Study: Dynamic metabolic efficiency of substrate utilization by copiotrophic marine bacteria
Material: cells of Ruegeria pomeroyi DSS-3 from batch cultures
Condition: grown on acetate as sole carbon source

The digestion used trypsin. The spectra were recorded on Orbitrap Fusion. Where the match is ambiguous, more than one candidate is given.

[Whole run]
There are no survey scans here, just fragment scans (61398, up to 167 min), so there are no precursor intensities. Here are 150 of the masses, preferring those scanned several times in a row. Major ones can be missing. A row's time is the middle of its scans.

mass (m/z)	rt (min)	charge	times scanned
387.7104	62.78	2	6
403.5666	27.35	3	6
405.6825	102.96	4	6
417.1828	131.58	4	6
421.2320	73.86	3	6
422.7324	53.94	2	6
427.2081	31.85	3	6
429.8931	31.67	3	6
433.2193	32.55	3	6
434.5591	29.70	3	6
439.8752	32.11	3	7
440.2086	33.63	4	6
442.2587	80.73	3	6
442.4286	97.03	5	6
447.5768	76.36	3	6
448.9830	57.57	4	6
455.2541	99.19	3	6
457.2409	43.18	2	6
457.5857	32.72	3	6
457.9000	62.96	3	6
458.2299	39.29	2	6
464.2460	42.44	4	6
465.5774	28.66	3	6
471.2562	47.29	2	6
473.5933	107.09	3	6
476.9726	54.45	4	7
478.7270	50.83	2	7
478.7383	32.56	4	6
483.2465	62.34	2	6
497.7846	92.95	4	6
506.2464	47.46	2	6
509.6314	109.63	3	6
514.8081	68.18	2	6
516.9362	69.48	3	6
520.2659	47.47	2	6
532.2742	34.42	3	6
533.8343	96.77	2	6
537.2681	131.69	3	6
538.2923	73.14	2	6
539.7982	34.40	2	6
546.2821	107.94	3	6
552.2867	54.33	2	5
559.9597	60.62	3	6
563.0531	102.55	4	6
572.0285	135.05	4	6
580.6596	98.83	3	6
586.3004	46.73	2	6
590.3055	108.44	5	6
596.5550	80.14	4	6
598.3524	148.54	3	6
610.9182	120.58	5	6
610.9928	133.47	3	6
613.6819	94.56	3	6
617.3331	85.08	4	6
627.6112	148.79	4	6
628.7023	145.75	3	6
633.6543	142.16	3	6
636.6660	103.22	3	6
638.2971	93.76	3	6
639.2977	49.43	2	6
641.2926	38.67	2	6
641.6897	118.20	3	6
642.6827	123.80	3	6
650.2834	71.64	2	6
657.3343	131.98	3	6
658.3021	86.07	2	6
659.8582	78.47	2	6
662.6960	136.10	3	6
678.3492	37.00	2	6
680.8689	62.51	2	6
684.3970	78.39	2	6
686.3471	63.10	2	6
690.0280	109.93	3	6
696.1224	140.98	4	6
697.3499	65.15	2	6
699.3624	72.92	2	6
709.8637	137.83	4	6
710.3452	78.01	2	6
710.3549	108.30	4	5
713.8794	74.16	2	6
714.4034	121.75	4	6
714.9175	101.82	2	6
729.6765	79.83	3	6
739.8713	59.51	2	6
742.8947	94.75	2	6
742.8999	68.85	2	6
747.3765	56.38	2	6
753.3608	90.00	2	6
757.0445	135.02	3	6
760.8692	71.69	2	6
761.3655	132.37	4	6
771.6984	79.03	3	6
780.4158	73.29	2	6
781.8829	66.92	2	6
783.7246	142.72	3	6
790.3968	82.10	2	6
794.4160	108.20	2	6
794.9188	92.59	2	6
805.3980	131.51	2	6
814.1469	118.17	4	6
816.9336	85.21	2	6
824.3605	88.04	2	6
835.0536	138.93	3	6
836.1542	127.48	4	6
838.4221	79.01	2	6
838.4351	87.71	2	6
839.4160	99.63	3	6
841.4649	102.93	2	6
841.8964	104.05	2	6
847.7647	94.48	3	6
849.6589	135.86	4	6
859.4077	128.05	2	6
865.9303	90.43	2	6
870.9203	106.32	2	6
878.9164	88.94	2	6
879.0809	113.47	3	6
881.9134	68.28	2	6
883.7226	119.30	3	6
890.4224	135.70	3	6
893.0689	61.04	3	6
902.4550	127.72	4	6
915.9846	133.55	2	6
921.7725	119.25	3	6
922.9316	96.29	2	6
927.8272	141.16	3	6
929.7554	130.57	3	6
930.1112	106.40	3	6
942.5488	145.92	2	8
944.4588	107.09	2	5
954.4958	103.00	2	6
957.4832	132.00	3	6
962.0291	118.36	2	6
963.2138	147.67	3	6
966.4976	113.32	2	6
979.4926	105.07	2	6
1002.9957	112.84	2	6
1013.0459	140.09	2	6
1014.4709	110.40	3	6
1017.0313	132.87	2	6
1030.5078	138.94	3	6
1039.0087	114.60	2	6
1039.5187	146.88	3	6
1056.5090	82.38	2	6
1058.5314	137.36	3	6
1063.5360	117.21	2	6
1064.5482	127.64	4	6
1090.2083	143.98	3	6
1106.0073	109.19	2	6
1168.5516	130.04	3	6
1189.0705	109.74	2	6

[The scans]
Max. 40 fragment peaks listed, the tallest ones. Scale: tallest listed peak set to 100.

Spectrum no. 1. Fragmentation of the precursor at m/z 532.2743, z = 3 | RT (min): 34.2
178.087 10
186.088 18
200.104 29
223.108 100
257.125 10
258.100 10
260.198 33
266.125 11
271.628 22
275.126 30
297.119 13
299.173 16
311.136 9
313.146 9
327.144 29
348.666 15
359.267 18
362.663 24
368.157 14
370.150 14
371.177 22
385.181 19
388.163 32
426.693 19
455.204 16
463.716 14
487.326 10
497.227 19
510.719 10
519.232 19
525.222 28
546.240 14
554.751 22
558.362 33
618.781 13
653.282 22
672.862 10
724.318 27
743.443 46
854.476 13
Peaks accounted for: 260.198 = y2 +LK; 359.267 = y3 +V; 487.326 = y4 +Q; 558.362 = y5 +A; 743.443 = y7 +GQ; 672.862 = y12(2+); 388.163 = b3 +SYH; 525.222 = b4 +H; 653.282 = b5 +Q; 327.144 = b5(2+); 724.318 = b6 +A; 362.663 = b6(2+); 426.693 = b7(2+) +Q; 455.204 = b8(2+) +G; 519.232 = b9(2+) +Q; 554.751 = b10(2+) +A; 618.781 = b11(2+) +Q; 854.476 = y8-NH3; 370.150 = b3-H2O; 510.719 = b9-NH3(2+); 546.240 = b10-NH3(2+); 223.108 = a2; 497.227 = a4; 186.088 = internal QG; 200.104 = internal QA; 257.125 = internal AQG; 266.125 = internal HQ; 275.126 = internal HH; 299.173 = internal AQV; 385.181 = internal QAQG
Top candidate: SYHHQAQGQAQVLK (confidence 99%)

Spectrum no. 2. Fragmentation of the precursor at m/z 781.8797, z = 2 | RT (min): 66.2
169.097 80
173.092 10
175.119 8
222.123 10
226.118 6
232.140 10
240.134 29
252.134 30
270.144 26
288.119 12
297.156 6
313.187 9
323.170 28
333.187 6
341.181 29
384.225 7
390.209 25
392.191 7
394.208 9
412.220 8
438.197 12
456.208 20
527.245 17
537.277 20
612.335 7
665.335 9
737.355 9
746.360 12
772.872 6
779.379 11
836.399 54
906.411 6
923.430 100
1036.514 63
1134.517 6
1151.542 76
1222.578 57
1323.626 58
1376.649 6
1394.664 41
Peaks accounted for: 175.119 = y1 +R; 232.140 = y2 +G; 333.187 = y3 +T; 390.209 = y4 +G; 537.277 = y5 +F; 665.335 = y6 +Q; 779.379 = y7 +N; 836.399 = y8 +G; 923.430 = y9 +S; 1036.514 = y10 +L; 1151.542 = y11 +D; 1222.578 = y12 +A; 1323.626 = y13 +T; 1394.664 = y14 +A; 746.360 = y15(2+) +P; 169.097 = b2 +AP; 240.134 = b3 +A; 341.181 = b4 +T; 412.220 = b5 +A; 527.245 = b6 +D; 906.411 = y9-NH3; 1134.517 = y11-NH3; 1376.649 = y14-H2O; 737.355 = y15-H2O(2+); 222.123 = b3-H2O; 323.170 = b4-H2O; 394.208 = b5-H2O; 313.187 = a4; 384.225 = a5; 772.872 = precursor-H2O(2+); 173.092 = internal AT; 252.134 = internal PAT-H2O; 270.144 = internal PAT; 288.119 = internal TAD; 456.208 = internal PATAD
Top candidate: APATADLSGNQFGTGR (confidence 99%)

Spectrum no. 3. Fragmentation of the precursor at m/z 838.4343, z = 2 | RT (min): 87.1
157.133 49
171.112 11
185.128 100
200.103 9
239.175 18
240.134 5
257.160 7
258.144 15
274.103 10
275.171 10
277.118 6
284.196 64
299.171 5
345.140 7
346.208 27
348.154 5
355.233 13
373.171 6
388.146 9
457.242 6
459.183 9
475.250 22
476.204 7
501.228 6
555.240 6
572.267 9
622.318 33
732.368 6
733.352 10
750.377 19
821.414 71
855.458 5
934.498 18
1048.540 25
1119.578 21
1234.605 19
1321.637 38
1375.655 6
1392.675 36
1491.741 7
Peaks accounted for: 275.171 = y2 +QK; 346.208 = y3 +A; 475.250 = y4 +E; 622.318 = y5 +F; 750.377 = y6 +Q; 821.414 = y7 +A; 934.498 = y8 +I; 1048.540 = y9 +N; 1119.578 = y10 +A; 1234.605 = y11 +D; 1321.637 = y12 +S; 1392.675 = y13 +A; 1491.741 = y14 +V; 185.128 = b2 +AL; 284.196 = b3 +V; 355.233 = b4 +A; 855.458 = b9; 257.160 = y2-H2O; 258.144 = y2-NH3; 457.242 = y4-H2O; 732.368 = y6-H2O; 733.352 = y6-NH3; 1375.655 = y13-NH3; 157.133 = a2; 171.112 = internal VA; 200.103 = internal AQ; 274.103 = internal ASD; 277.118 = internal FE; 299.171 = internal ANI; 345.140 = internal ASDA; 348.154 = internal FEA; 373.171 = internal VASD; 388.146 = internal SDAN
Top candidate: ALVASDANIAQFEAQK (confidence 99%)

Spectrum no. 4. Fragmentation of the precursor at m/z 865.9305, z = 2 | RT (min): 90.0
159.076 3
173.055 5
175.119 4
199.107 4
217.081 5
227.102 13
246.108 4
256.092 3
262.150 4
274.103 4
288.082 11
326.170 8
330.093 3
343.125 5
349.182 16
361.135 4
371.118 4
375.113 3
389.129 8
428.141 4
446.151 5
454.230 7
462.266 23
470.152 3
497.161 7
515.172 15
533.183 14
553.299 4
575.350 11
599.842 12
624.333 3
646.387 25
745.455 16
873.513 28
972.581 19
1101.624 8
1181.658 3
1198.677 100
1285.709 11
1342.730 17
Peaks accounted for: 175.119 = y1 +R; 262.150 = y2 +S; 349.182 = y3 +S; 462.266 = y4 +L; 575.350 = y5 +I; 646.387 = y6 +A; 745.455 = y7 +V; 873.513 = y8 +Q; 972.581 = y9 +V; 1101.624 = y10 +E; 1198.677 = y11 +P; 599.842 = y11(2+); 1285.709 = y12 +S; 1342.730 = y13 +G; 173.055 = b2 +DG; 288.082 = b3 +D; 389.129 = b4 +T; 446.151 = b5 +G; 533.183 = b6 +S; 1181.658 = y11-NH3; 371.118 = b4-H2O; 428.141 = b5-H2O; 515.172 = b6-H2O; 361.135 = a4; 159.076 = internal TG; 199.107 = internal PE-CO; 217.081 = internal DT; 227.102 = internal PE; 246.108 = internal TGS; 256.092 = internal GDT-H2O; 274.103 = internal GDT; 326.170 = internal PEV; 454.230 = internal PEVQ; 553.299 = internal PEVQV; 624.333 = internal PEVQVA
Top candidate: DGDTGSPEVQVAILSSR (confidence 99%)

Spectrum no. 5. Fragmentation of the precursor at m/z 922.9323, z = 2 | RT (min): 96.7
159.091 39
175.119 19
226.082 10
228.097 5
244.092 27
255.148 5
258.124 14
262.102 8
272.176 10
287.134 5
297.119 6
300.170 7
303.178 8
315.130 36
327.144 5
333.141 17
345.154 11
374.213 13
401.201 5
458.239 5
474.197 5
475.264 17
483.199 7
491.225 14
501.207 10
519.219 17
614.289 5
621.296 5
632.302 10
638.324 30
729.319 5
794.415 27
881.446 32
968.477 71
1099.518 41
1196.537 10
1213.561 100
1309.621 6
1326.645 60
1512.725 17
Peaks accounted for: 175.119 = y1 +R; 303.178 = y2 +Q; 374.213 = y3 +A; 475.264 = y4 +T; 638.324 = y5 +Y; 794.415 = y7 +GV; 881.446 = y8 +S; 968.477 = y9 +S; 1099.518 = y10 +M; 1213.561 = y11 +N; 1326.645 = y12 +L; 1512.725 = y13 +W; 262.102 = b3 +SSS; 333.141 = b4 +A; 519.219 = b5 +W; 632.302 = b6 +L; 458.239 = y4-NH3; 621.296 = y5-NH3; 1196.537 = y11-NH3; 1309.621 = y12-NH3; 244.092 = b3-H2O; 315.130 = b4-H2O; 501.207 = b5-H2O; 614.289 = b6-H2O; 729.319 = b7-NH3; 491.225 = a5; 258.124 = internal AW; 272.176 = internal WL-CO; 300.170 = internal WL; 327.144 = internal SAW-H2O; 345.154 = internal SAW; 159.091 = immonium W
Top candidate: SSSAWLNMSSGVYTAQR (confidence 99%)

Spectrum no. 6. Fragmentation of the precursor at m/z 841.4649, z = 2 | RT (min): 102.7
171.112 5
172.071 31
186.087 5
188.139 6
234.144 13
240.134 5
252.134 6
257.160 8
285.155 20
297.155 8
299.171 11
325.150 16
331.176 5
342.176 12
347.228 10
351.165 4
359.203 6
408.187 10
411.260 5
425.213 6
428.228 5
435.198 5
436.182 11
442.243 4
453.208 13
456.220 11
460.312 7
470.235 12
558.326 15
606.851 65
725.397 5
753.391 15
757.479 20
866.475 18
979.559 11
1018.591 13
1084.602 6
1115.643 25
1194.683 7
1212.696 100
Peaks accounted for: 234.144 = y2 +SK; 347.228 = y3 +L; 460.312 = y4 +I; 757.479 = y7 +PTV; 1018.591 = y10 +GGF; 1115.643 = y11 +P; 558.326 = y11(2+); 1212.696 = y12 +P; 606.851 = y12(2+); 172.071 = b2 +GN; 285.155 = b3 +L; 342.176 = b4 +G; 470.235 = b5 +Q; 1194.683 = y12-H2O; 325.150 = b4-NH3; 453.208 = b5-NH3; 257.160 = a3; 171.112 = internal LG; 186.087 = internal GQ; 252.134 = internal PPG; 299.171 = internal LGQ; 411.260 = internal PTVI; 456.220 = internal PPGGF
Top candidate: GNLGQPPGGFPTVILSK (confidence 99%)

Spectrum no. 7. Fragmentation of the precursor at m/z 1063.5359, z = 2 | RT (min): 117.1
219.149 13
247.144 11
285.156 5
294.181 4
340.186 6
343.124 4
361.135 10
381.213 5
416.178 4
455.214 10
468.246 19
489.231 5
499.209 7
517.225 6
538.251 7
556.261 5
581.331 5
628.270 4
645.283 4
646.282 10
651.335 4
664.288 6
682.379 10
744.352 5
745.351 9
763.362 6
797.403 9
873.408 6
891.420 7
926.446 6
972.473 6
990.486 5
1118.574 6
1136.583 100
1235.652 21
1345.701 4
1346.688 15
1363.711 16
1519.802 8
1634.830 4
Peaks accounted for: 294.181 = y2 +FK; 381.213 = y3 +S; 468.246 = y4 +S; 581.331 = y5 +I; 682.379 = y6 +T; 797.403 = y7 +D; 926.446 = y8 +E; 1136.583 = y10 +PL; 1235.652 = y11 +V; 1363.711 = y12 +Q; 1519.802 = y14 +GV; 1634.830 = y15 +D; 247.144 = b2 +VF; 664.288 = b7; 763.362 = b8 +V; 891.420 = b9 +Q; 990.486 = b10 +V; 1118.574 = y10-H2O; 1345.701 = y12-H2O; 1346.688 = y12-NH3; 646.282 = b7-H2O; 745.351 = b8-H2O; 873.408 = b9-H2O; 972.473 = b10-H2O; 219.149 = a2; 285.156 = internal GVQ; 340.186 = internal PLE; 361.135 = internal TGSD; 455.214 = internal PLED; 556.261 = internal PLEDT
Top candidate: VFTGSDGVQVPLEDTISSFK (confidence 99%)

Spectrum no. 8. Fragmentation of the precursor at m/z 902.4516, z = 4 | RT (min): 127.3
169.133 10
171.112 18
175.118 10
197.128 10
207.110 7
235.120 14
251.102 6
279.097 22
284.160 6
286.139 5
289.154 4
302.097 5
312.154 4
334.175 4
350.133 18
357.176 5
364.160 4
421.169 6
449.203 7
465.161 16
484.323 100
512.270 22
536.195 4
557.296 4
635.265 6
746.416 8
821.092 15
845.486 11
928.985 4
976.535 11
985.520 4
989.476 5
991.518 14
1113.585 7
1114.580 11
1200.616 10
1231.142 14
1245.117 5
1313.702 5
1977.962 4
Peaks accounted for: 175.118 = y1 +R; 484.323 = y4 +PLV; 746.416 = y6 +FD; 845.486 = y7 +V; 976.535 = y8 +M; 1113.585 = y9 +H; 557.296 = y9(2+); 1200.616 = y10 +S; 1313.702 = y11 +L; 928.985 = y17(2+); 985.520 = y18(2+) +L; 1231.142 = y22(2+); 821.092 = y22(3+); 991.518 = y27(3+); 171.112 = b2 +VA; 334.175 = b3 +Y; 449.203 = b4 +D; 635.265 = b6 +AD; 169.133 = internal PV-CO; 197.128 = internal PV; 235.120 = internal PH; 251.102 = internal YD-CO; 279.097 = internal YD; 284.160 = internal PVS; 302.097 = internal DAD; 312.154 = internal DPV; 350.133 = internal AYD; 364.160 = internal PHE; 421.169 = internal AYDA; 465.161 = internal YDAD; 512.270 = internal PVSLD
Top candidate: VAYDADPVSLDPHEQLSGGTLQLSHMVFDPLVR (confidence 90%)

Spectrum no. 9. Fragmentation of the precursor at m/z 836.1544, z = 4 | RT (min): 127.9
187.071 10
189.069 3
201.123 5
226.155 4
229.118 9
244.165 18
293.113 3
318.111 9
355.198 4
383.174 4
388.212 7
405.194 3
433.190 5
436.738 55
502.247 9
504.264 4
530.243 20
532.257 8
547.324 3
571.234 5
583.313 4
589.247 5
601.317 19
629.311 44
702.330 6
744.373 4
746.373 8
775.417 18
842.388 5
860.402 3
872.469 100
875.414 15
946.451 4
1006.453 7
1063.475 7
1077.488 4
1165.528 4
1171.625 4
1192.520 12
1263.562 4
Peaks accounted for: 244.165 = y2 +PK; 547.324 = y5 +GFV; 775.417 = y7 +PM; 388.212 = y7(2+); 872.469 = y8 +P; 436.738 = y8(2+); 1171.625 = y11 +GEI; 229.118 = b2 +LD; 589.247 = b6; 702.330 = b7 +I; 860.402 = b9 +AS; 1165.528 = b12 +YAA; 226.155 = y2-H2O; 571.234 = b6-H2O; 842.388 = b9-H2O; 1077.488 = b20-NH3(2+); 201.123 = a2; 187.071 = internal GE; 189.069 = internal MG; 293.113 = internal YE; 318.111 = internal EMG; 355.198 = internal PEK; 383.174 = internal PPMG; 433.190 = internal PMGF; 530.243 = internal PPMGF; 532.257 = internal PMGFV; 583.313 = internal PEKDL; 629.311 = internal PPMGFV; 746.373 = internal PEKDLY
Top candidate: LDTDSGIASYAAPEKDLYEMGEIPPMGFVPK (confidence 90%)

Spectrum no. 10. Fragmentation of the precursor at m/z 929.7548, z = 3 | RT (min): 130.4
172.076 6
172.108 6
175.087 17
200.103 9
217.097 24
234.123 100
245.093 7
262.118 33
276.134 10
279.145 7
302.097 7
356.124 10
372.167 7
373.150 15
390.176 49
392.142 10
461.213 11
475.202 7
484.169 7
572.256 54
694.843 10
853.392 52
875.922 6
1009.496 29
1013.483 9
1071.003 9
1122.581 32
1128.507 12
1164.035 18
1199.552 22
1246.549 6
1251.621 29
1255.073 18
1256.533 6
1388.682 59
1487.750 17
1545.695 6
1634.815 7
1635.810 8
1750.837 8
Peaks accounted for: 475.202 = y4; 572.256 = y5 +P; 853.392 = y8 +PPS; 1009.496 = y9 +R; 1122.581 = y10 +L; 1251.621 = y11 +E; 1388.682 = y12 +H; 694.843 = y12(2+); 1487.750 = y13 +V; 1634.815 = y14 +F; 1013.483 = y17(2+) +FED; 1071.003 = y18(2+) +D; 1128.507 = y19(2+) +D; 1164.035 = y20(2+) +A; 1199.552 = y21(2+) +A; 262.118 = b2 +NF; 390.176 = b3 +Q; 461.213 = b4 +A; 1255.073 = y22-NH3(2+); 245.093 = b2-NH3; 372.167 = b3-H2O; 373.150 = b3-NH3; 234.123 = a2; 172.108 = internal QA-CO; 200.103 = internal QA; 276.134 = internal FQ; 302.097 = internal ADD; 392.142 = internal DFE; 1635.810 = y14 13C
Top candidate: NFQAADDFEDFVHELRPPSPPTEE (confidence 99%)

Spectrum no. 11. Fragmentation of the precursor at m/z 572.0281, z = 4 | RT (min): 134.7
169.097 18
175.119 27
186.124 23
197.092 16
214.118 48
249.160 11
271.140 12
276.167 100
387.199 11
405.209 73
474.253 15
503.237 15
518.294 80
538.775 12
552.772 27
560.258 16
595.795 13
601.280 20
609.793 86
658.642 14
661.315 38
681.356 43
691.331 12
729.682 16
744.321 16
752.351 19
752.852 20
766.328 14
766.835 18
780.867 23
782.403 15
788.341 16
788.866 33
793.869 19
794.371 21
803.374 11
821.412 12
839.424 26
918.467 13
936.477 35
Peaks accounted for: 175.119 = y1 +R; 276.167 = y2 +T; 405.209 = y3 +E; 518.294 = y4 +L; 681.356 = y5 +Y; 782.403 = y6 +T; 839.424 = y7 +G; 936.477 = y8 +P; 788.341 = y14(2+); 214.118 = b2 +VN; 387.199 = y3-H2O; 821.412 = y7-H2O; 918.467 = y8-H2O; 197.092 = b2-NH3; 186.124 = a2; 271.140 = internal NVG; 661.315 = internal PGTYLE
Top candidate: VNVGNIIGAVENMPGTYLETR with a calcium ion in place of two protons (+37.947 Da); the site is not settled (confidence 90%)

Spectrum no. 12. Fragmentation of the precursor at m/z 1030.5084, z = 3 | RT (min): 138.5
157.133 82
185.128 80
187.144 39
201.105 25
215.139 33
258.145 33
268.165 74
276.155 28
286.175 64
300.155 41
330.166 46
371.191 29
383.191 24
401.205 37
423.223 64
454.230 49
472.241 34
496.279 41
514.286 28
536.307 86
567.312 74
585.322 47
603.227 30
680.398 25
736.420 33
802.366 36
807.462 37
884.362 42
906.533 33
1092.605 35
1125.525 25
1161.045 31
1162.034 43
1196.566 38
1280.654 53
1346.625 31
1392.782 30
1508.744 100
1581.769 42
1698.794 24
Peaks accounted for: 276.155 = y2 +EK; 423.223 = y3 +F; 536.307 = y4 +L; 736.420 = y6 +TV; 807.462 = y7 +A; 906.533 = y8 +V; 1092.605 = y10 +AD; 1280.654 = y12 +GM; 1508.744 = y14 +PM; 1125.525 = y22(2+); 1161.045 = y23(2+) +A; 1196.566 = y24(2+) +A; 185.128 = b2 +AL; 286.175 = b3 +T; 514.286 = b5 +LD; 585.322 = b6 +A; 1581.769 = b17; 258.145 = y2-H2O; 268.165 = b3-H2O; 496.279 = b5-H2O; 567.312 = b6-H2O; 680.398 = b7-H2O; 157.133 = a2; 187.144 = internal LT-CO; 215.139 = internal LT; 300.155 = internal LDA; 330.166 = internal TLD; 371.191 = internal DAIA; 401.205 = internal TLDA; 603.227 = internal PMGMAD
Top candidate: ALTLDAIAAANSGHSGMPMGMADVATVLFEK (confidence 95%)

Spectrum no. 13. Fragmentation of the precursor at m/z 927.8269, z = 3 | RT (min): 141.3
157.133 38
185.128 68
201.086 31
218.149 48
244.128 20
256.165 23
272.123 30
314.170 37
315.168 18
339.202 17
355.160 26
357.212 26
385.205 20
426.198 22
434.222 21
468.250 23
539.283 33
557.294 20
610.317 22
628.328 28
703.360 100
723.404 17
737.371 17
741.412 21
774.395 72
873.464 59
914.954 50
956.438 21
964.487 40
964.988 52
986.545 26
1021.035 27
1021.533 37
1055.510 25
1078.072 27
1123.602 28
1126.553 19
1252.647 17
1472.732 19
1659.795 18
Peaks accounted for: 218.149 = y2 +AK; 434.222 = y4 +TD; 703.360 = y7 +PAT; 774.395 = y8 +A; 873.464 = y9 +V; 986.545 = y10 +I; 1123.602 = y11 +H; 1252.647 = y12 +E; 1472.732 = y14 +GY; 914.954 = y18(2+); 964.487 = y19(2+) +V; 1021.035 = y20(2+) +I; 185.128 = b2 +LA; 314.170 = b3 +E; 385.205 = b4 +A; 557.294 = b6 +TA; 628.328 = b7 +A; 741.412 = b8 +L; 315.168 = y3-H2O; 539.283 = b6-H2O; 610.317 = b7-H2O; 723.404 = b8-H2O; 157.133 = a2; 357.212 = a4; 201.086 = internal AE; 244.128 = internal ATA; 256.165 = internal AAL; 272.123 = internal AEA; 339.202 = internal VAPA; 964.988 = y19(2+) 13C; 1021.533 = y20(2+) 13C
Top candidate: LAEATAALIVGLADGYEHIVAPATTDAK (confidence 99%)

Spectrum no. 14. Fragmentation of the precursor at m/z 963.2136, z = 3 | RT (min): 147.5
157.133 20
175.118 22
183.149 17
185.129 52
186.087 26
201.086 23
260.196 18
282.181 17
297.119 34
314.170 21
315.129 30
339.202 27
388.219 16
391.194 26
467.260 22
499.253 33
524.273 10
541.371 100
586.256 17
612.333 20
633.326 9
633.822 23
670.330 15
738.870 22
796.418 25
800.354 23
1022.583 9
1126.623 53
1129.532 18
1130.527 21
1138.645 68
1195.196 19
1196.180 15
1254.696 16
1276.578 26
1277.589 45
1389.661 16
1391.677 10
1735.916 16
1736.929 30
Peaks accounted for: 260.196 = y2 +LK; 541.371 = y5 +PAI; 1126.623 = y10; 1254.696 = y11 +K; 1138.645 = y20(2+); 1195.196 = y21(2+) +L; 185.129 = b2 +LA; 314.170 = b3 +E; 499.253 = b5 +GQ; 612.333 = b6 +L; 157.133 = a2; 186.087 = internal GQ; 201.086 = internal AE; 282.181 = internal PAI; 297.119 = internal EGQ-H2O; 315.129 = internal EGQ; 339.202 = internal QLP; 467.260 = internal PLQQ; 586.256 = internal PMLED
Top candidate: LAEGQLPLQQTLDLLKPMLEDPAILK (confidence 90%)

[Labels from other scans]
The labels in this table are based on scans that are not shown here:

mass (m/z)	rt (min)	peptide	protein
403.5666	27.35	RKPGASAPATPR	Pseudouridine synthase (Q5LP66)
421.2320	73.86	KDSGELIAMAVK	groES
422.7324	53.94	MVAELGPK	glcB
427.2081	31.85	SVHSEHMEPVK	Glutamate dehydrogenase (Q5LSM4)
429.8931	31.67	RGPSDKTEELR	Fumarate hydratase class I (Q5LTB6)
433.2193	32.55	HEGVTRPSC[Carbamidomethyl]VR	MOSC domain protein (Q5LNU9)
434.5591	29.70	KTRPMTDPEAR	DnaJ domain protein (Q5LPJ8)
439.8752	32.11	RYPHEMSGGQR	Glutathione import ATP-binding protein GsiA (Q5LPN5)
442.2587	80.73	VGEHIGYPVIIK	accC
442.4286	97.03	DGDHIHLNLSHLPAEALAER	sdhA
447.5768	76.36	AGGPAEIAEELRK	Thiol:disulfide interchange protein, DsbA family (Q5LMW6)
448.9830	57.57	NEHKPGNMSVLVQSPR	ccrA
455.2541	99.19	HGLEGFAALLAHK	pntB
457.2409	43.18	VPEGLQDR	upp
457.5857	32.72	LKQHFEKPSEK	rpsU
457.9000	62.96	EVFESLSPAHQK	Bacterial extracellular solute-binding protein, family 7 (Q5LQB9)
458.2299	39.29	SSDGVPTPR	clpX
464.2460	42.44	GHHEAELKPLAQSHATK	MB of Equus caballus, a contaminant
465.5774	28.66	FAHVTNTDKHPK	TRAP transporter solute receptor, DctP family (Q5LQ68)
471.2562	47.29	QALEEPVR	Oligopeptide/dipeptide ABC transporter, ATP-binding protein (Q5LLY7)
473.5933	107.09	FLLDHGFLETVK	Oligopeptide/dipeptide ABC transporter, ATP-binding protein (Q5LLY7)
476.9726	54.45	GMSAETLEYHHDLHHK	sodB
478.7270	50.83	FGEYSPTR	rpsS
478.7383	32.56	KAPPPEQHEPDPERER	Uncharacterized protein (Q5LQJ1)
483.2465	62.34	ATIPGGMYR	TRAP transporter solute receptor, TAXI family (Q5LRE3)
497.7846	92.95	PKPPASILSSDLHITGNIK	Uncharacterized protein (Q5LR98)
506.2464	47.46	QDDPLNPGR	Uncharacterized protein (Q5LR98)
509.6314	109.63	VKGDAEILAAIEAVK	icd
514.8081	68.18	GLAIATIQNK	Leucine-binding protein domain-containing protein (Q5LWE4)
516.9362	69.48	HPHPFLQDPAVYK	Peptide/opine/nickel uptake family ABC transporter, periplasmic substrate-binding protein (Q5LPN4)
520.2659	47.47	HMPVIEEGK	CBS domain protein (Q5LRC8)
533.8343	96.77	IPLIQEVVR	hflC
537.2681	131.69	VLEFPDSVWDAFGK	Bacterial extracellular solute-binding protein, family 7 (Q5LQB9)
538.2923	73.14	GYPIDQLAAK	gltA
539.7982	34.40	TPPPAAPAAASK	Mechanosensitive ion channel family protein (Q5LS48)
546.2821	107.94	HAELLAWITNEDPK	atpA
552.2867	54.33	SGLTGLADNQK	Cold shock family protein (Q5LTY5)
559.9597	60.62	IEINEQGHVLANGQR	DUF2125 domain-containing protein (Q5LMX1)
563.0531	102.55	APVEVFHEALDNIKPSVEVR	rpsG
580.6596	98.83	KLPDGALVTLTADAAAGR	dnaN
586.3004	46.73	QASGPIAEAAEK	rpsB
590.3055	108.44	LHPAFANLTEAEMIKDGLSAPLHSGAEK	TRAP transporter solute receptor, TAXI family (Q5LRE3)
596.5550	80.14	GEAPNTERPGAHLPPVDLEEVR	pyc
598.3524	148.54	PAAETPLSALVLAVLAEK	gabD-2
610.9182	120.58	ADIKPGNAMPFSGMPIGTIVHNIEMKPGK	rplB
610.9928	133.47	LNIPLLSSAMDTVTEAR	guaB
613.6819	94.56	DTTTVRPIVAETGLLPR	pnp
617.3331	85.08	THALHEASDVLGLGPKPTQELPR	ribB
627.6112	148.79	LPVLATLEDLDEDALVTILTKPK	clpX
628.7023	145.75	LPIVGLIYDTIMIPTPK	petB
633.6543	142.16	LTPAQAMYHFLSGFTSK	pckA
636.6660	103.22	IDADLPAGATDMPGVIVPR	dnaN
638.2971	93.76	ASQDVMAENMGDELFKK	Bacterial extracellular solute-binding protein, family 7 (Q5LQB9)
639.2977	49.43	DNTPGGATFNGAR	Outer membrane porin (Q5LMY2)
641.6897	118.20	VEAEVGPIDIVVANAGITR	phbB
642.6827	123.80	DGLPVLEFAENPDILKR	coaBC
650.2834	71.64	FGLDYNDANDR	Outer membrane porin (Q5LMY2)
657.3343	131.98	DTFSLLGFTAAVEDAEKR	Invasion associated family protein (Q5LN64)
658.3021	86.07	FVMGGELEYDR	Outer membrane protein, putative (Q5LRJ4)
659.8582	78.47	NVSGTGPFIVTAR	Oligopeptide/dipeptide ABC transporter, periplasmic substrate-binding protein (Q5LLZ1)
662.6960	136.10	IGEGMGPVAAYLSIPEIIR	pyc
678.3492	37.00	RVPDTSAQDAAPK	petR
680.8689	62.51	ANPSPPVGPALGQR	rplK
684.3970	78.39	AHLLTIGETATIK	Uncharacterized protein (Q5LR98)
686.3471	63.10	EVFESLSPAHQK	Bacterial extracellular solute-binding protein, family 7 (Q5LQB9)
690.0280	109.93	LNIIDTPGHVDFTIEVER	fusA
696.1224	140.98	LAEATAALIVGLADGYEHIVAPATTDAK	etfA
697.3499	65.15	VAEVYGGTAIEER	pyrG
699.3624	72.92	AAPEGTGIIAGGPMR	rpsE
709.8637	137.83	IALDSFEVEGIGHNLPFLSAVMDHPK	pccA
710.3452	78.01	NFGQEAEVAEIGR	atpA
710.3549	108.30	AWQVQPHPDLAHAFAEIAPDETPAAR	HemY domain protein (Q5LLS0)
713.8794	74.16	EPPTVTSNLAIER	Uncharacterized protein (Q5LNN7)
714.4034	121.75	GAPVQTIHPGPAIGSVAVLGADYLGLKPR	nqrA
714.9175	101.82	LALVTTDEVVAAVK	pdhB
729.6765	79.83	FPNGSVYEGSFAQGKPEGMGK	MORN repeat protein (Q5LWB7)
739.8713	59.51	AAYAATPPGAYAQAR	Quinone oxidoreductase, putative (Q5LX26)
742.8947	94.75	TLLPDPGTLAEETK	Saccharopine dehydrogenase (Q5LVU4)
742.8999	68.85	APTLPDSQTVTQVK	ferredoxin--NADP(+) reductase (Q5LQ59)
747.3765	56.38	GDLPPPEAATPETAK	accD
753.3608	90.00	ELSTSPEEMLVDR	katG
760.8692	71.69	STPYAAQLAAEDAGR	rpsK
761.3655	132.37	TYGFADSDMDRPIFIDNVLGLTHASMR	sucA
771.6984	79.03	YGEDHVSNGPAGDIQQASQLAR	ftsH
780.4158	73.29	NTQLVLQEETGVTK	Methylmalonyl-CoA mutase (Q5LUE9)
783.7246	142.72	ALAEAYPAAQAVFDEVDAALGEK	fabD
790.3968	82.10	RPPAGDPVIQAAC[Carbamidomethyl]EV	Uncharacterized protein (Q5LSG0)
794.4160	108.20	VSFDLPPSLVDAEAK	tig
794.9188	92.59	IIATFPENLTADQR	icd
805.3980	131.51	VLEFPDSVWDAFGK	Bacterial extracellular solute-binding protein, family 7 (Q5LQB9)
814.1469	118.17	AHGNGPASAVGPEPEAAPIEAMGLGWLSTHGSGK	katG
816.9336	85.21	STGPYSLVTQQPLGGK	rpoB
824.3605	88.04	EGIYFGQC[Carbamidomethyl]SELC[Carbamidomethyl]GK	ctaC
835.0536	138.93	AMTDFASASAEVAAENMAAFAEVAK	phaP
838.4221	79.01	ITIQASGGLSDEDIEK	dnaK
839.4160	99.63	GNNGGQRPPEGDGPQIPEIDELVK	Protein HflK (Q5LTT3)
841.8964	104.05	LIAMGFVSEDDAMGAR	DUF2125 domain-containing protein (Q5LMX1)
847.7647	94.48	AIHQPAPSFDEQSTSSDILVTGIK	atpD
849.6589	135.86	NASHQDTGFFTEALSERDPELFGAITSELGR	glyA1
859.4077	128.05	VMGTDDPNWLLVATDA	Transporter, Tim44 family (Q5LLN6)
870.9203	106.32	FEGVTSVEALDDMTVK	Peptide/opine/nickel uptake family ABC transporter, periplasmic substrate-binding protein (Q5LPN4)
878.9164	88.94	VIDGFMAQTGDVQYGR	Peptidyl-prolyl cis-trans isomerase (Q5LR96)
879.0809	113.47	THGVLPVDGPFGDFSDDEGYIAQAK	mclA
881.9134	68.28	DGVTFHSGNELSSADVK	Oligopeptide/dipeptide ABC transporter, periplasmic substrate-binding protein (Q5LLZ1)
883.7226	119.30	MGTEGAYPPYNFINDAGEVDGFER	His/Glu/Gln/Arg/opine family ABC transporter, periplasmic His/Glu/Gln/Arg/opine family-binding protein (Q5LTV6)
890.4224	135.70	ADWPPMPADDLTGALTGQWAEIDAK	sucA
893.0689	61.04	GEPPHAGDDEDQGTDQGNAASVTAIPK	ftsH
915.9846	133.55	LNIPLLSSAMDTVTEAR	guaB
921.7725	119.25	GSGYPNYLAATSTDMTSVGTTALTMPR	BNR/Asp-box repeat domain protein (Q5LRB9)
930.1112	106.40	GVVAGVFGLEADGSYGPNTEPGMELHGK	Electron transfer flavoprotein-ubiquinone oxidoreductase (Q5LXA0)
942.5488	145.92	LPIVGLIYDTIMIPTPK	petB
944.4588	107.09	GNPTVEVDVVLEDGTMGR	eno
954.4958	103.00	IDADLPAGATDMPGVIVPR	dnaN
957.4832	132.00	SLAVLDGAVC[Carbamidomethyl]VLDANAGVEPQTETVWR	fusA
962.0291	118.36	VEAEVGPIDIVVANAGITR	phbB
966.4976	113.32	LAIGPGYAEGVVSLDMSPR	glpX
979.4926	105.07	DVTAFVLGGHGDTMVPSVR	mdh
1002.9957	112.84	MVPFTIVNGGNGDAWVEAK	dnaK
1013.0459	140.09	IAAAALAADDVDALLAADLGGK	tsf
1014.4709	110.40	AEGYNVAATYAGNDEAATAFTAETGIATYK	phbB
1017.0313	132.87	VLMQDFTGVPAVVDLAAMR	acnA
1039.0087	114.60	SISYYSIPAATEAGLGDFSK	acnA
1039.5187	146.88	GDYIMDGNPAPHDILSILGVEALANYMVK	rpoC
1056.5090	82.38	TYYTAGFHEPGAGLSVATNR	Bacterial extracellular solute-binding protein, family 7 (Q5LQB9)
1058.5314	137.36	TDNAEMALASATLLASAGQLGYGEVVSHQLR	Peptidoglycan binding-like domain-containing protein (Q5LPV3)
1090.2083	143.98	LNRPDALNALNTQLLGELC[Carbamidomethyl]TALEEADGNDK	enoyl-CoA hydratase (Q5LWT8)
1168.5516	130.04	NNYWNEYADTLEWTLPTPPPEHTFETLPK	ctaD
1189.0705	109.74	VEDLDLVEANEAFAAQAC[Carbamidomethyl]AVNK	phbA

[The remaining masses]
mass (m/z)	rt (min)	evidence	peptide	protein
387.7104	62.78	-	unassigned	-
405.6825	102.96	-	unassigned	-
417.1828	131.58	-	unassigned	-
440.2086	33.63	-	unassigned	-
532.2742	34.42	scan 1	SYHHQAQGQAQVLK	gpt
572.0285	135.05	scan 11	VNVGNIIGAVENMPGTYLETR, carrying a calcium ion in place of two protons (+37.947 Da) at an undetermined site	Outer membrane porin (Q5LMY2)
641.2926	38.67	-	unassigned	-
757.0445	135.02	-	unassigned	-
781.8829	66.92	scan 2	APATADLSGNQFGTGR	edd
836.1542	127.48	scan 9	LDTDSGIASYAAPEKDLYEMGEIPPMGFVPK	ccrA
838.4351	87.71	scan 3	ALVASDANIAQFEAQK	rplI
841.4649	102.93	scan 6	GNLGQPPGGFPTVILSK	pyc
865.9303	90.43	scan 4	DGDTGSPEVQVAILSSR	rpsO
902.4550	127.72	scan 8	VAYDADPVSLDPHEQLSGGTLQLSHMVFDPLVR	Oligopeptide/dipeptide ABC transporter, periplasmic substrate-binding protein (Q5LLZ1)
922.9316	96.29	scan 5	SSSAWLNMSSGVYTAQR	Bacterial extracellular solute-binding protein, family 7 (Q5LQB9)
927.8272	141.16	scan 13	LAEATAALIVGLADGYEHIVAPATTDAK	etfA
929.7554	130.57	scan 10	NFQAADDFEDFVHELRPPSPPTEE	nrdR
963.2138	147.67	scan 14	LAEGQLPLQQTLDLLKPMLEDPAILK	polA
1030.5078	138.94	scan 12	ALTLDAIAAANSGHSGMPMGMADVATVLFEK	tkt
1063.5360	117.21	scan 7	VFTGSDGVQVPLEDTISSFK	atpD
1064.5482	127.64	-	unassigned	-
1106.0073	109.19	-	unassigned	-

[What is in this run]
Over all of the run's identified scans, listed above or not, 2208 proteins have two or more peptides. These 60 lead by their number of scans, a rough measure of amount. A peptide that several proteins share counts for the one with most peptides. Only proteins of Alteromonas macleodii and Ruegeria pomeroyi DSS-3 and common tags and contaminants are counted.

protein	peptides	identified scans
Outer membrane porin (SPO3430, Q5LMY2)	29	617
Chaperonin GroEL (groEL, Q5LV15)	48	390
Elongation factor Tu (tuf1, Q5LMR5)	39	328
Oligopeptide/dipeptide ABC transporter, periplasmic substrate-binding protein (SPO3774, Q5LLZ1)	38	320
DNA-directed RNA polymerase subunit beta (rpoB, Q5LMQ5)	77	297
Crotonyl-CoA reductase (ccrA, Q5LXF6)	34	296
Bacterial extracellular solute-binding protein, family 7 (SPO2573, Q5LQB9)	21	279
DNA-directed RNA polymerase subunit beta' (rpoC, Q5LMQ6)	76	267
Pyruvate carboxylase (pyc, Q5LU87)	58	258
Isocitrate dehydrogenase [NADP] (icd, Q5LKR6)	58	233
Glutamate/glutamine/aspartate/asparagine ABC transporter, periplasmic substrate-binding protein (SPO0519, Q5LW24)	23	227
Acetyl-CoA acetyltransferase (phbA, Q5LXA8)	26	225
ATP synthase subunit beta (atpD, Q5LNP1)	27	210
Aconitate hydratase (acnA, Q5LR20)	39	193
Chaperone protein DnaK (dnaK, Q5LWJ6)	44	191
Peptide/opine/nickel uptake family ABC transporter, periplasmic substrate-binding protein (SPO2814, Q5LPN4)	32	184
NADH-dependent flavin oxidoreductase, Oye family (SPO2615, Q5LQ81)	28	168
Polyribonucleotide nucleotidyltransferase (pnp, Q5LN23)	40	164
Elongation factor G (fusA, Q5LMR4)	41	159
30S ribosomal protein S1 (rpsA, Q5LVA0)	31	150
2-oxoglutarate dehydrogenase E1 component (sucA, Q5LXC7)	43	147
Alanine--tRNA ligase (alaS, Q5LRU1)	40	144
Aspartate-semialdehyde dehydrogenase (asd, Q5LM52)	24	144
L-malyl-CoA/beta-methylmalyl-CoA lyase (mclA, Q5LMF5)	21	138
Cysteine synthase B (cysK, Q5LR83)	17	133
Glutamate dehydrogenase (SPO1743, Q5LSM4)	34	132
Trigger factor (tig, Q5LR43)	32	128
ATP synthase subunit alpha (atpA, Q5LNN9)	29	127
Catalase-peroxidase (katG, Q5LLG6)	28	127
Isobutyryl-CoA dehydrogenase (SPO0693, Q5LVK7)	28	127
NAD(P) transhydrogenase subunit alpha (pntA, Q5LPM8)	25	127
Malate dehydrogenase (mdh, Q5LXE1)	24	126
Branched-chain amino acid ABC transporter, periplasmic substrate-binding protein (SPO1939, Q5LS31)	16	125
Uncharacterized protein (SPO2231, Q5LR98)	11	125
Acetyl-coenzyme A synthetase (acs, Q5LSF5)	35	124
Large ribosomal subunit protein uL2 (rplB, Q5LW59)	23	124
Carbamoyl phosphate synthase large chain (carB, Q5LUX9)	49	123
Acetoacetyl-CoA reductase (phbB, Q5LXA9)	20	123
Outer membrane protein, putative (SPO2133, Q5LRJ4)	10	123
Phosphoenolpyruvate carboxykinase (ATP) (pckA, Q5LVJ2)	38	122
Glycine dehydrogenase (decarboxylating) (gcvP, Q5LLG8)	39	120
Succinate--CoA ligase [ADP-forming] subunit beta (sucC, Q5LXC4)	28	120
Elongation factor Ts (tsf, Q5LRZ5)	21	120
Adenylyl-sulfate kinase (sat, Q5LV02)	36	117
Protein translocase subunit SecA 1 (secA1, Q5LWK0)	43	113
ATP-dependent zinc metalloprotease FtsH (ftsH, Q5LNU8)	31	113
C4-dicarboxylate transport transcriptional regulatory protein DctD (dctD-1, Q5LS76)	31	110
Succinate dehydrogenase flavoprotein subunit (sdhA, Q5LXE8)	30	109
Propionyl-CoA carboxylase alpha chain (pccA, Q5LUF3)	30	105
D-3-phosphoglycerate dehydrogenase (serA, Q5LN57)	32	102
Electron transfer flavoprotein subunit alpha (etfA, Q5LVI2)	14	98
Translation initiation factor IF-2 (infB, Q5LWL4)	30	97
Cobaltochelatase subunit CobS (SPO2853, Q5LPJ5)	27	95
BNR/Asp-box repeat domain protein (SPO2210, Q5LRB9)	26	95
Small ribosomal subunit protein uS2 (rpsB, Q5LRZ4)	20	94
Glutamate synthase [NADPH] large chain (gltB, A0A850LJ66)	46	93
Outer membrane protein assembly factor BamA (bamA, Q5LSU6)	30	91
Peptidyl-prolyl cis-trans isomerase (SPO2234, Q5LR95)	13	91
NADH-quinone oxidoreductase (nuoG, Q5LPS5)	28	90
Transketolase (tkt, Q5LSA3)	26	90

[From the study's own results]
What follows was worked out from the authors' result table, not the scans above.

Ruegeria pomeroyi DSS-3 proteome on acetate alone versus glucose plus acetate at early and late growth

Ruegeria pomeroyi DSS-3 is a copiotrophic marine roseobacter used as a model for how bacteria consume dissolved organic carbon. Batch cultures were grown on acetate alone or on a glucose–acetate mixture supplied at the same total carbon, and whole-cell proteins were measured. Mixed-substrate cultures were sampled at an early and a late point in the growth cycle. Acetate enters metabolism as acetyl-CoA, which this bacterium assimilates through the ethylmalonyl-CoA pathway, while glucose is taken up and catabolized through sugar transport and central carbon pathways.

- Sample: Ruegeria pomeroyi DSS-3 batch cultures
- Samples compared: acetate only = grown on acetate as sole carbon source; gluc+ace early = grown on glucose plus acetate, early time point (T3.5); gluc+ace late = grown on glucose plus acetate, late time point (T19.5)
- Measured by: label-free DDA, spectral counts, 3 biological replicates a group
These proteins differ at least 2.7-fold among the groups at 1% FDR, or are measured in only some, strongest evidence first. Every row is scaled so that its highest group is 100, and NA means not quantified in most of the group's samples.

| gene or accession | name | acetate only | gluc+ace early | gluc+ace late |
| --- | --- | --- | --- | --- |
| SPO0701 |  | 2 | 100 | 23 |
| SPO1796 | Formate dehydrogenase, alpha subunit, putative | 1 | 100 | 6 |
| SPO0861 |  | <1 | 100 | 9 |
| SPO0368 | Methylmalonyl-CoA mutase | 100 | 3 | 73 |
| SPO0863 |  | 4 | 100 | 62 |
| SPO3774 | Oligopeptide/dipeptide ABC transporter, periplasmic substrate-binding protein | 100 | 4 | 5 |
| SPO2198 |  | 100 | 3 | 15 |
| SPO3778 | Oligopeptide/dipeptide ABC transporter, ATP-binding protein | 100 | 2 | 6 |
| xylA | Xylose isomerase | 7 | 100 | 81 |
| SPO3777 | Oligopeptide/dipeptide ABC transporter, ATP-binding protein | 100 | 3 | 5 |
| SPO3291 | Branched-chain amino acid ABC transporter, periplasmic branched-chain amino acid binding protein, putative | 8 | 100 | 8 |
| SPO3287 | Ferric iron ABC transporter, periplasmic ferric iron-binding protein | 100 | 6 | 44 |
| SPO3365 |  | 28 | 100 | 8 |
| SPO1795 | Formate dehydrogenase, iron-sulfur subunit, putative | NA | 100 | 8 |
| SPO3366 |  | 24 | 100 | 5 |
| SPO3016 |  | 10 | 100 | 20 |
| SPO0860 | Xylose repressor, putative | 11 | 100 | 87 |
| SPO3779 | Transcriptional regulator, LysR family | 100 | NA | 10 |
| SPO2627 | TRAP transporter small permease protein | 100 | 9 | 17 |
| SPO1565 | Citrate lyase, putative | 8 | 100 | 13 |
| SPO1508 | Quinoprotein ethanol dehydrogenase | 73 | 12 | 100 |
| SPO2753 | diguanylate cyclase | 100 | NA | 9 |
| SPO2261 | Major capsid protein, HK97 family | 100 | 8 | 9 |
| SPO1112 | TRAP transporter, periplasmic protein | 100 | 9 | 19 |
| SPO2136 |  | 20 | 100 | 68 |
| SPO3667 |  | 60 | 11 | 100 |
| SPO2433 | TRAP dicarboxylate transporter, DctP subunit, putative | NA | 100 | 11 |
| SPO3666 | Oxidoreductase, FAD-binding protein | 59 | 16 | 100 |
| SPO3600 |  | 23 | 100 | 69 |
| SPO1814 | TRAP dicarboxylate transporter, DctP subunit, putative | 17 | 100 | 20 |
| SPO3842 | Rubrerythrin diiron-binding domain-containing protein | 20 | 100 | 16 |
| SPO3031 |  | 14 | 100 | 82 |
| SPO1873 | Pyruvate ferredoxin/flavodoxin oxidoreductase family protein | 27 | 100 | 44 |
| SPO2099 |  | 13 | 100 | 14 |
| SPO3296 | AMP-binding enzyme | NA | 100 | 16 |
| SPO0833 | Formate dehydrogenase, beta subunit | 100 | 17 | 61 |
| SPO2889 |  | 24 | 100 | 74 |
| SPO1001 |  | 22 | 100 | 22 |
| SPO0862 |  | NA | 100 | 24 |
| pqqB | Coenzyme PQQ synthesis protein B | 83 | 22 | 100 |
| SPO3032 |  | 36 | 100 | 96 |
| SPO3533 | Elongation factor G | 100 | 77 | 36 |
| SPO3033 |  | 31 | 100 | 95 |
| SPO3152 | MaoC domain protein | 98 | 28 | 100 |
| SPO3693 | TRAP dicarboxylate transporter, DctP subunit | 39 | 100 | 29 |
| SPO1013 | Thiolase family protein | 100 | 27 | 28 |
| SPO1846 | Branched-chain amino acid ABC transporter, periplasmic substrate-binding protein | 45 | 100 | 34 |

Methylmalonyl-CoA mutase, an ethylmalonyl-CoA pathway enzyme, and a thiolase peak in acetate-only cultures, consistent with acetyl-CoA assimilation, as do components of an oligopeptide ABC transporter. Xylose isomerase, a putative xylose repressor and neighbouring genes peak in early glucose-plus-acetate cultures, together with the alpha and iron-sulfur subunits of a putative formate dehydrogenase and TRAP dicarboxylate transporter binding proteins. The acetate-only cultures carry no growth-stage label, so differences against them may partly reflect growth phase as well as substrate.